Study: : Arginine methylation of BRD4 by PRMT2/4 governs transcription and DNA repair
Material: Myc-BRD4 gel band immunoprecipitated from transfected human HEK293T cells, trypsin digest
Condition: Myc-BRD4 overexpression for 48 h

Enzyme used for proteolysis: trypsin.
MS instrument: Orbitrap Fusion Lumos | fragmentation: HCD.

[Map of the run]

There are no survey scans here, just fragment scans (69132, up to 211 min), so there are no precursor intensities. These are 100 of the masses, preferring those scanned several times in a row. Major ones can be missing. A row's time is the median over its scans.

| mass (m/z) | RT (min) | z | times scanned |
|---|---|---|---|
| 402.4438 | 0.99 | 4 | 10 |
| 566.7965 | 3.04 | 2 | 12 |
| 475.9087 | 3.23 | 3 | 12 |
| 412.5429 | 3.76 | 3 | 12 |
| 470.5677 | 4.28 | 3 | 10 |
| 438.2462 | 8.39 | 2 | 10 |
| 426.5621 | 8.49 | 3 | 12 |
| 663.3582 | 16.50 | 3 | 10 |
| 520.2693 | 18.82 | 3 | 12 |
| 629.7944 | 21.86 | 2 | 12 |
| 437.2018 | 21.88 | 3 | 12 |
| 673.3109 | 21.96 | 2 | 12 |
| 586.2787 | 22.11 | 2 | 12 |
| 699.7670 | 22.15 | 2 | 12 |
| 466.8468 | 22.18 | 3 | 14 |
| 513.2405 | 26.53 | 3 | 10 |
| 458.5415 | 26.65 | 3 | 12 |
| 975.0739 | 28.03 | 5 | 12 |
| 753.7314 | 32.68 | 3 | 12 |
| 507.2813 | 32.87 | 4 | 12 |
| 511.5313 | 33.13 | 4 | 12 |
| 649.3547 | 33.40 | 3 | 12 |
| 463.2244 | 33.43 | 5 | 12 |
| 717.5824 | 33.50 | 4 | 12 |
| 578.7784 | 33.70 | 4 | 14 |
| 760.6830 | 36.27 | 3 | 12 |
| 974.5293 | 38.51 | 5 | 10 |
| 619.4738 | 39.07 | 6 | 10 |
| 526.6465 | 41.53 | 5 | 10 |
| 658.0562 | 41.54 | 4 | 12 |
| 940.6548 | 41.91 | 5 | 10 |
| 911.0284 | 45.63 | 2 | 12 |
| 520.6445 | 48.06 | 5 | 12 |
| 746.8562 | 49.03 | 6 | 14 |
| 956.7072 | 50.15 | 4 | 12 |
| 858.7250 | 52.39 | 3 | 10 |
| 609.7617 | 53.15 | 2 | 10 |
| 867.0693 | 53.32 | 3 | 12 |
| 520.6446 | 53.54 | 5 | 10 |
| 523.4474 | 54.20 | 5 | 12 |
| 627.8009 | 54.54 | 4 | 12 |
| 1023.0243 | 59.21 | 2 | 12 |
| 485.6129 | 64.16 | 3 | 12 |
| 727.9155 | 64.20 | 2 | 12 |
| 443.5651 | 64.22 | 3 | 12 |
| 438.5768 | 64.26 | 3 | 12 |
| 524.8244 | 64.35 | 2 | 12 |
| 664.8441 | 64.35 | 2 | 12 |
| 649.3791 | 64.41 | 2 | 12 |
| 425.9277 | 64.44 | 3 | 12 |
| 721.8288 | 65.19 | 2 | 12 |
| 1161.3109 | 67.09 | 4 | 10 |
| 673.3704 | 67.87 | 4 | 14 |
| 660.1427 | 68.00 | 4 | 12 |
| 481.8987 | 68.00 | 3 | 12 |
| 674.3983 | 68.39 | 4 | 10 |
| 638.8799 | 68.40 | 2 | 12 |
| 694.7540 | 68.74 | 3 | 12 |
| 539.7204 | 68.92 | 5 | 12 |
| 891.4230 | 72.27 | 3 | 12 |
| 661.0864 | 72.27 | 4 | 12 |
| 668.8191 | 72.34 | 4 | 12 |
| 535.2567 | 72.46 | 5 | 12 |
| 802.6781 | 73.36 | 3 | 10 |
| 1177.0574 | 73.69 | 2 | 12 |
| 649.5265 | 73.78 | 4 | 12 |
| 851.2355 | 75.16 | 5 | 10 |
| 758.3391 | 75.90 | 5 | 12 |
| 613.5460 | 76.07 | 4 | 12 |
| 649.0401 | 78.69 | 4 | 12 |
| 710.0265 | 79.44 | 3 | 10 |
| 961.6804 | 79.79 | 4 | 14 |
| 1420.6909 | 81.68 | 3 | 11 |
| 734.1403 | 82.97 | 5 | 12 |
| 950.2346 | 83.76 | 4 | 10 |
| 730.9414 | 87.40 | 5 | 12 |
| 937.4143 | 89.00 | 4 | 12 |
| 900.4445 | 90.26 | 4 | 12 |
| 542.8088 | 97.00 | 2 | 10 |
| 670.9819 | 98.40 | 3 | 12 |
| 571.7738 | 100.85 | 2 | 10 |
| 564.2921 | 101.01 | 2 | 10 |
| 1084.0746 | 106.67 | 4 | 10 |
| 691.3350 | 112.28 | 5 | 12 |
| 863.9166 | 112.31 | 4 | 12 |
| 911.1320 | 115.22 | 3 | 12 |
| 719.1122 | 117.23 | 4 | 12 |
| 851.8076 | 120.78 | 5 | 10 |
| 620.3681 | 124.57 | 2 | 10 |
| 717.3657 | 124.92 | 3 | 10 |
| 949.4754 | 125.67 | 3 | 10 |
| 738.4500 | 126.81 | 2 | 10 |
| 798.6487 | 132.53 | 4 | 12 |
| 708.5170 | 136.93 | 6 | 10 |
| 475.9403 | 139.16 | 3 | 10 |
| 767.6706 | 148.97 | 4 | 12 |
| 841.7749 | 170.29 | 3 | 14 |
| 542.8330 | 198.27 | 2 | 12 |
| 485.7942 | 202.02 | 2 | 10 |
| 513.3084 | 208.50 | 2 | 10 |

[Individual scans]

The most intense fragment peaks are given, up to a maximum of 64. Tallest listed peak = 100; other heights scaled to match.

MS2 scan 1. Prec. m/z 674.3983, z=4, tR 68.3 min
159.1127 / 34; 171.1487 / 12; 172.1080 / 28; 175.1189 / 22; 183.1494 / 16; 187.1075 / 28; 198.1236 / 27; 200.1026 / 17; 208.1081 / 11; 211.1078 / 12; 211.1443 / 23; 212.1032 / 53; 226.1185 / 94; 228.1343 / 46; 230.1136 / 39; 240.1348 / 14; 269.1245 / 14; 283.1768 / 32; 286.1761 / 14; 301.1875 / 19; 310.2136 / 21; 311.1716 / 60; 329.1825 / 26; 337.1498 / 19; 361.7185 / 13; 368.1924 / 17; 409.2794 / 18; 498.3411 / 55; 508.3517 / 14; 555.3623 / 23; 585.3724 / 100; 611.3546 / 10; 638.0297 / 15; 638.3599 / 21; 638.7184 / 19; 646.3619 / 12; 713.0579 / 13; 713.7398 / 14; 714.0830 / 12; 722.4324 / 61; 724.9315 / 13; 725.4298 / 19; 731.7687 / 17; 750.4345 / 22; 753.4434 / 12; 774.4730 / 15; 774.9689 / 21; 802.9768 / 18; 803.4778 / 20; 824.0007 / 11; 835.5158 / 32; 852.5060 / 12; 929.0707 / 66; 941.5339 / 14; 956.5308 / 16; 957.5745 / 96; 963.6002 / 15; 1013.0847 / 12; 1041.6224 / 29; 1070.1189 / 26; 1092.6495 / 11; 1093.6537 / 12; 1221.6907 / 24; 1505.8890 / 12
Plausible peptides:
1) AASVVQPQPLVVVK(+57.02)EEKIHSPIIR (prob. 60%)
From: Bromodomain-containing protein 4 (BRD4, O60885), if the peptide is right
Labelled peaks:
159.1127 / 34 [int. SV-CO]; 171.1487 / 12 [?]; 172.1080 / 28 [?]; 175.1189 / 22 [y1]; 183.1494 / 16 [int. PL-CO]; 187.1075 / 28 [int. SV]; 198.1236 / 27 [int. QP-CO]; 200.1026 / 17 [?]; 208.1081 / 11 [?]; 211.1078 / 12 [?]; 211.1443 / 23 [int. PL]; 212.1032 / 53 [b3-H2O]; 226.1185 / 94 [int. QP]; 228.1343 / 46 [int. VQ]; 230.1136 / 39 [b3]; 240.1348 / 14 [?]; 269.1245 / 14 [?]; 283.1768 / 32 [?]; 286.1761 / 14 [int. SVV]; 301.1875 / 19 [a4]; 310.2136 / 21 [int. PLV]; 311.1716 / 60 [b4-H2O]; 329.1825 / 26 [b4]; 337.1498 / 19 [?]; 361.7185 / 13 [y6++]; 368.1924 / 17 [?]; 409.2794 / 18 [int. PLVV]; 498.3411 / 55 [y4]; 508.3517 / 14 [int. PLVVV]; 555.3623 / 23 [?]; 585.3724 / 100 [y5]; 611.3546 / 10 [y10++]; 638.0297 / 15 [?]; 638.3599 / 21 [?]; 638.7184 / 19 [y16+++]; 646.3619 / 12 [?]; 713.0579 / 13 [?]; 713.7398 / 14 [?]; 714.0830 / 12 [?]; 722.4324 / 61 [y6]; 724.9315 / 13 [?]; 725.4298 / 19 [?]; 731.7687 / 17 [?]; 750.4345 / 22 [?]; 753.4434 / 12 [y12++]; 774.4730 / 15 [?]; 774.9689 / 21 [?]; 802.9768 / 18 [y13++]; 803.4778 / 20 [y13++ isotope]; 824.0007 / 11 [?]; 835.5158 / 32 [y7]; 852.5060 / 12 [y14++]; 929.0707 / 66 [?]; 941.5339 / 14 [?]; 956.5308 / 16 [?]; 957.5745 / 96 [y16++]; 963.6002 / 15 [y8]; 1013.0847 / 12 [y17-NH3++]; 1041.6224 / 29 [?]; 1070.1189 / 26 [y18++]; 1092.6495 / 11 [y9]; 1093.6537 / 12 [y9 isotope]; 1221.6907 / 24 [y10]; 1505.8890 / 12 [y12]

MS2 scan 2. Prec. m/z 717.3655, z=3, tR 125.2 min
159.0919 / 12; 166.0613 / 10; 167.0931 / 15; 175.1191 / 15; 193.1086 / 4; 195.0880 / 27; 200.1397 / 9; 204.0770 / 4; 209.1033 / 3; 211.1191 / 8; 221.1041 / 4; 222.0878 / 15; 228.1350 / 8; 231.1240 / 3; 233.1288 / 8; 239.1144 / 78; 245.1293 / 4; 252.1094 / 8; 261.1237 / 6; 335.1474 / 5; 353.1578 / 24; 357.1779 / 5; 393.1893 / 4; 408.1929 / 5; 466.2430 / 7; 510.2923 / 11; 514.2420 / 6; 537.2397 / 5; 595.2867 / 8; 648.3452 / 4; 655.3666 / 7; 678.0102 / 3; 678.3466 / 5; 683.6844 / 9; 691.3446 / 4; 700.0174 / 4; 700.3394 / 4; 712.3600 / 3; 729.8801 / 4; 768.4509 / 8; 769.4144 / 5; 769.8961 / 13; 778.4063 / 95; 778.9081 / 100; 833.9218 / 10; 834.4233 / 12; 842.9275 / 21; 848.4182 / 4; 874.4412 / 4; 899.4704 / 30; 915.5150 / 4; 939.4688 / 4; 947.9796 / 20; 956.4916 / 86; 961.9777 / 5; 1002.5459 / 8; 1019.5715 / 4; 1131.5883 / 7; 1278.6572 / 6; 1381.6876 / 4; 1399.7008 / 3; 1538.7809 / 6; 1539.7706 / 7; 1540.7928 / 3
Plausible peptides:
1) THNLEPYFESFINNLRR (prob. 99%)
From: Keratin, type II cytoskeletal 1 (KRT1, P04264) (or a close relative), a common contaminant
Labelled peaks:
159.0919 / 12 [?]; 166.0613 / 10 [?]; 167.0931 / 15 [?]; 175.1191 / 15 [y1]; 193.1086 / 4 [?]; 195.0880 / 27 [?]; 200.1397 / 9 [int. NL-CO]; 204.0770 / 4 [?]; 209.1033 / 3 [?]; 211.1191 / 8 [a2]; 221.1041 / 4 [b2-H2O]; 222.0878 / 15 [?]; 228.1350 / 8 [int. NL]; 231.1240 / 3 [?]; 233.1288 / 8 [int. PY-CO]; 239.1144 / 78 [b2]; 245.1293 / 4 [?]; 252.1094 / 8 [int. HN]; 261.1237 / 6 [int. PY]; 335.1474 / 5 [b3-H2O]; 353.1578 / 24 [b3]; 357.1779 / 5 [int. NLE]; 393.1893 / 4 [?]; 408.1929 / 5 [int. PYF]; 466.2430 / 7 [b4]; 510.2923 / 11 [y8++]; 514.2420 / 6 [?]; 537.2397 / 5 [int. EPYF]; 595.2867 / 8 [b5]; 648.3452 / 4 [y10++]; 655.3666 / 7 [y5-NH3]; 678.0102 / 3 [?]; 678.3466 / 5 [?]; 683.6844 / 9 [y16+++]; 691.3446 / 4 [?]; 700.0174 / 4 [?]; 700.3394 / 4 [?]; 712.3600 / 3 [?]; 729.8801 / 4 [y11++]; 768.4509 / 8 [y6-NH3]; 769.4144 / 5 [?]; 769.8961 / 13 [y12-NH3++]; 778.4063 / 95 [y12++]; 778.9081 / 100 [y12++ isotope]; 833.9218 / 10 [y13-H2O++]; 834.4233 / 12 [y13-H2O++ isotope]; 842.9275 / 21 [y13++]; 848.4182 / 4 [?]; 874.4412 / 4 [?]; 899.4704 / 30 [y14++]; 915.5150 / 4 [y7-NH3]; 939.4688 / 4 [?]; 947.9796 / 20 [y15-NH3++]; 956.4916 / 86 [y15++]; 961.9777 / 5 [?]; 1002.5459 / 8 [y8-NH3]; 1019.5715 / 4 [y8]; 1131.5883 / 7 [y9-NH3]; 1278.6572 / 6 [y10-NH3]; 1381.6876 / 4 [?]; 1399.7008 / 3 [?]; 1538.7809 / 6 [y12-NH3]; 1539.7706 / 7 [?]; 1540.7928 / 3 [?]

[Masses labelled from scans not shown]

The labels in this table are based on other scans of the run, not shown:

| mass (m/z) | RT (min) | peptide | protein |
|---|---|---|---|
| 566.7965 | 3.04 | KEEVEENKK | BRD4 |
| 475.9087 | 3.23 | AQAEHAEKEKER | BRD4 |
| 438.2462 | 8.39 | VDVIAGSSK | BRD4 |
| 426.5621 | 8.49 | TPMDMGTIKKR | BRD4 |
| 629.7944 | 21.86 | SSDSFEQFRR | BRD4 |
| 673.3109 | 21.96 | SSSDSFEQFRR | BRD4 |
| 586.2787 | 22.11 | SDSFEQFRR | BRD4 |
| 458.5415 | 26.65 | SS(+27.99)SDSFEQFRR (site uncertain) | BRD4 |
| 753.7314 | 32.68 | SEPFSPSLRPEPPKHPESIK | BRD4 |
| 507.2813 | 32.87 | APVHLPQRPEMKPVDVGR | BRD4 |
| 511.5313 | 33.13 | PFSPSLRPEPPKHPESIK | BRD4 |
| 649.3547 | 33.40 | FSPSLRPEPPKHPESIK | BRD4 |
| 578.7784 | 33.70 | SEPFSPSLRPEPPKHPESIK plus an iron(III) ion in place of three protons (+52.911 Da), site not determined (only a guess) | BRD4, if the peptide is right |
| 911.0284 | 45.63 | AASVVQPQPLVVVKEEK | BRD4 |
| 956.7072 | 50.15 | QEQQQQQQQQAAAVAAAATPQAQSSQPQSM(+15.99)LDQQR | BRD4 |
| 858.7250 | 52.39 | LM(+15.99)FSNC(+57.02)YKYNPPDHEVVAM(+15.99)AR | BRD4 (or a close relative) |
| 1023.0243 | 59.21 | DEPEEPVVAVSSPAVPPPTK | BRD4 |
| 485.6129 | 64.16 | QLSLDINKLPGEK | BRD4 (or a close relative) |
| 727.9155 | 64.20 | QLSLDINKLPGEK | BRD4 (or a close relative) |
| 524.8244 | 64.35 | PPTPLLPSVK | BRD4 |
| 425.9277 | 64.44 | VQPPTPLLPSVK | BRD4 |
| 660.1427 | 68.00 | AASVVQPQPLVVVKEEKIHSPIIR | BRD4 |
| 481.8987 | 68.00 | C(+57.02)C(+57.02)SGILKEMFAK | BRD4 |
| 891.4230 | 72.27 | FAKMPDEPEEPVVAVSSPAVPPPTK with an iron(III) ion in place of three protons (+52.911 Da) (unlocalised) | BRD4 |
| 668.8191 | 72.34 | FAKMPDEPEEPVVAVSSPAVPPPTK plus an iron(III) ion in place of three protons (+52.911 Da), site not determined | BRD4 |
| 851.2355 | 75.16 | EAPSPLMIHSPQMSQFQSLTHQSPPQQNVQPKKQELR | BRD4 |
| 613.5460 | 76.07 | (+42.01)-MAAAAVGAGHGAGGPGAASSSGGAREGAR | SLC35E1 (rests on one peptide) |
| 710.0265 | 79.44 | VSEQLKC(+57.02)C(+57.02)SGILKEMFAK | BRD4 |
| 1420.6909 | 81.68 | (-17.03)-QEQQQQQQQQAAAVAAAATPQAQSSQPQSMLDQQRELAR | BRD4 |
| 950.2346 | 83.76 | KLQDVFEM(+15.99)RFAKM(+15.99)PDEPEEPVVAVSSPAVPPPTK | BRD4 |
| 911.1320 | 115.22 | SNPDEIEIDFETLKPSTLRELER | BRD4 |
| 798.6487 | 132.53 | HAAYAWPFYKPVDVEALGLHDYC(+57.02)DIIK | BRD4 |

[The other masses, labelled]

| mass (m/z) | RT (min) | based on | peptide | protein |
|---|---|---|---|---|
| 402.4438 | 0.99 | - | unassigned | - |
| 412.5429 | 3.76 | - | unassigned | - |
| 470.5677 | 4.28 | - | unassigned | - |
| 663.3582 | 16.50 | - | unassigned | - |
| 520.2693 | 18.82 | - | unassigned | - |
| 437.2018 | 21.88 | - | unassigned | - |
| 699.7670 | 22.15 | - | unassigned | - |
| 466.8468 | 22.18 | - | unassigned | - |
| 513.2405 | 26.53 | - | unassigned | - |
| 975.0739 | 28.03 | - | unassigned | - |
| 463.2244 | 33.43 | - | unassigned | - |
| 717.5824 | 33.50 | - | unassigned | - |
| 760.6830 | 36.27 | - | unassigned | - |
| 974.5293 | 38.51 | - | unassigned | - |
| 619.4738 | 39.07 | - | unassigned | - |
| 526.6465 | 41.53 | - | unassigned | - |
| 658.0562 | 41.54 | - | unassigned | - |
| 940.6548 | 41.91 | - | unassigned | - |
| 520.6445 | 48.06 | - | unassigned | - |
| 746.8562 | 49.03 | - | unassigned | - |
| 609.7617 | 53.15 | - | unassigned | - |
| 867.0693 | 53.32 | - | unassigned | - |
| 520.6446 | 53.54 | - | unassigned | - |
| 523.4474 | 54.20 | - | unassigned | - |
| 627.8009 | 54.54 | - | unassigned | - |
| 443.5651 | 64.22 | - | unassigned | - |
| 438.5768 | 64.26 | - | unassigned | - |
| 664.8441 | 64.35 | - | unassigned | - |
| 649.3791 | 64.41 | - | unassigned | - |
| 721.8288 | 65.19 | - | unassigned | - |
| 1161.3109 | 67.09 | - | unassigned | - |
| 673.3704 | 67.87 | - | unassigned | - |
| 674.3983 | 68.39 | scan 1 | AASVVQPQPLVVVK(+57.02)EEKIHSPIIR (uncertain) | BRD4, if the peptide is right |
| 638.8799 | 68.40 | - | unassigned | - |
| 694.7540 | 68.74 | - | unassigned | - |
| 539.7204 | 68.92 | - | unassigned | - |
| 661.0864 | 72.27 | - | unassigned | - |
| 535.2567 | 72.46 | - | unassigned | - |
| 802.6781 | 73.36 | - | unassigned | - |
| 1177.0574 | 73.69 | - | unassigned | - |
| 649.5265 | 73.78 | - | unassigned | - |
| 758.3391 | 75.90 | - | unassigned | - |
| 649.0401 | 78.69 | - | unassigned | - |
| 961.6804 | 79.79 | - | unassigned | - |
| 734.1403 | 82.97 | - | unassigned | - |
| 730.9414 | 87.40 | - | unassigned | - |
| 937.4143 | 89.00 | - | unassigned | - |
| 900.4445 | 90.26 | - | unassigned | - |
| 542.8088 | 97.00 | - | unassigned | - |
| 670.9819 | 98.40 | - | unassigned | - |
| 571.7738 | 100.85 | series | likely an ethoxylated polymer, one of a series with steps of C2H4O | - |
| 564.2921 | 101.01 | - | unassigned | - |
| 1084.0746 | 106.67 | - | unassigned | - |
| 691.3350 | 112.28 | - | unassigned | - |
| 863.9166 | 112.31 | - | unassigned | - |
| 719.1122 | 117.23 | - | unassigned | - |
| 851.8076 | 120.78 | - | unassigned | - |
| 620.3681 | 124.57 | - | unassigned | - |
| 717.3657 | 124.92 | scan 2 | THNLEPYFESFINNLRR | KRT1 (or a close relative), a contaminant |
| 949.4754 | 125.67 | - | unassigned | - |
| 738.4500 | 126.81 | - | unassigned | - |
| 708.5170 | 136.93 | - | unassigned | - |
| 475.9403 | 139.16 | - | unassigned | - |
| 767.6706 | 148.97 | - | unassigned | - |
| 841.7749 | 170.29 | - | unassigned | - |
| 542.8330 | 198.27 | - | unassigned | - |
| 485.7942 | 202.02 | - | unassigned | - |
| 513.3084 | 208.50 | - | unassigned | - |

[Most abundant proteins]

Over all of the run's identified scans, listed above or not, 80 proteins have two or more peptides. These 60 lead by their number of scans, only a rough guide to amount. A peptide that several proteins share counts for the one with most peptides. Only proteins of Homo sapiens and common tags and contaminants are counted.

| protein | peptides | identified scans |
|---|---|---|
| Bromodomain-containing protein 4 (BRD4, O60885) | 322 | 6623 |
| Myosin-9 (MYH9, P35579) | 184 | 747 |
| Myosin-10 (MYH10, P35580) | 105 | 357 |
| Fatty acid synthase (FASN, P49327) | 66 | 232 |
| Multifunctional protein CAD (CAD, P27708) | 47 | 131 |
| Keratin, type II cytoskeletal 1 (KRT1, P04264), a common contaminant | 32 | 121 |
| Keratin, type I cytoskeletal 10 (KRT10, P13645), a common contaminant | 33 | 105 |
| Talin-1 (TLN1, Q9Y490) | 37 | 91 |
| Stalled ribosome sensor GCN1 (GCN1, Q92616) | 35 | 82 |
| Filamin-A (FLNA, P21333) | 31 | 73 |
| Keratin, type I cytoskeletal 9 (KRT9, P35527), a common contaminant | 21 | 68 |
| Keratin, type II cytoskeletal 2 epidermal (KRT2, P35908), a common contaminant | 20 | 61 |
| Cytoplasmic dynein 1 heavy chain 1 (DYNC1H1, Q14204) | 34 | 59 |
| Trypsin (P00761, Sus scrofa), a common contaminant | 9 | 55 |
| Eukaryotic translation initiation factor 4 gamma 1 (EIF4G1, Q04637) | 22 | 53 |
| U5 small nuclear ribonucleoprotein 200 kDa helicase (SNRNP200, O75643) | 15 | 40 |
| Bromodomain-containing protein 2 (BRD2, P25440) | 7 | 34 |
| Myosin-14 (MYH14, Q7Z406) | 18 | 32 |
| Dedicator of cytokinesis protein 7 (DOCK7, Q96N67) | 13 | 29 |
| Clathrin heavy chain 1 (CLTC, Q00610) | 13 | 28 |
| Albumin (ALB, P02769, Bos taurus), a common contaminant | 14 | 26 |
| Cytoskeleton-associated protein 5 (CKAP5, Q14008) | 13 | 24 |
| Bromodomain-containing protein 3 (BRD3, Q15059) | 8 | 24 |
| Microtubule-associated protein 4 (MAP4, P27816) | 9 | 19 |
| Pre-mRNA-processing-splicing factor 8 (PRPF8, Q6P2Q9) | 11 | 17 |
| Eukaryotic translation initiation factor 3 subunit A (EIF3A, Q14152) | 8 | 17 |
| Alpha-S1-casein (CSN1S1, P02662, Bos taurus), a common contaminant | 4 | 16 |
| Filamin-B (FLNB, O75369) | 9 | 15 |
| Mediator of RNA polymerase II transcription subunit 1 (MED1, Q15648) | 5 | 14 |
| Keratin, type II cytoskeletal 5 (KRT5, P13647), a common contaminant | 7 | 13 |
| Ubiquitin-ribosomal protein eL40 fusion protein (UBA52, P62987) (or a close relative) | 3 | 12 |
| C-Jun-amino-terminal kinase-interacting protein 4 (SPAG9, O60271) | 6 | 11 |
| WASH complex subunit 2A (WASHC2A, Q641Q2) | 6 | 10 |
| Bromodomain testis-specific protein (BRDT, Q58F21) | 4 | 10 |
| Heat shock protein HSP 90-beta (HSP90AB1, P08238) | 7 | 9 |
| Heat shock cognate 71 kDa protein (HSPA8, P11142) | 4 | 9 |
| Chromodomain-helicase-DNA-binding protein 4 (CHD4, Q14839) | 6 | 8 |
| Nucleoprotein TPR (TPR, P12270) | 5 | 8 |
| Golgi-specific brefeldin A-resistance guanine nucleotide exchange factor 1 (GBF1, Q92538) | 4 | 8 |
| Alpha-2-macroglobulin (A2M, Q7SIH1, Bos taurus), a common contaminant | 6 | 7 |
| Ras GTPase-activating-like protein IQGAP1 (IQGAP1, P46940) | 5 | 7 |
| Tyrosine-protein phosphatase non-receptor type 23 (PTPN23, Q9H3S7) | 5 | 7 |
| Eukaryotic translation initiation factor 5B (EIF5B, O60841) | 4 | 7 |
| DNA-dependent protein kinase catalytic subunit (PRKDC, P78527) | 4 | 7 |
| Treacle protein (TCOF1, Q13428) | 4 | 7 |
| Actin, cytoplasmic 2 (ACTG1, P63261) (or a close relative) | 3 | 7 |
| Nucleolin (NCL, P19338) | 3 | 7 |
| Elongation factor 2 (EEF2, P13639) | 3 | 7 |
| Kappa-casein (CSN3, P02668, Bos taurus), a common contaminant | 2 | 7 |
| DNA-directed RNA polymerase II subunit RPB1 (POLR2A, P24928) | 4 | 6 |
| CCR4-NOT transcription complex subunit 1 (CNOT1, A5YKK6) | 4 | 6 |
| STE20-like serine/threonine-protein kinase (SLK, Q9H2G2) | 4 | 6 |
| Desmoplakin (DSP, P15924) | 5 | 5 |
| Bifunctional glutamate/proline--tRNA ligase (EPRS1, P07814) | 4 | 5 |
| Serine/threonine-protein kinase mTOR (MTOR, P42345) | 3 | 5 |
| E3 ubiquitin-protein ligase HUWE1 (HUWE1, Q7Z6Z7) | 3 | 5 |
| Alpha-lactalbumin (LALBA, P00709) | 2 | 5 |
| Tubulin beta-4A chain (TUBB4A, P04350) (or a close relative) | 2 | 5 |
| Transport and Golgi organization protein 1 homolog (MIA3, Q5JRA6) | 2 | 5 |
| E3 ubiquitin-protein ligase UBR5 (UBR5, O95071) | 2 | 5 |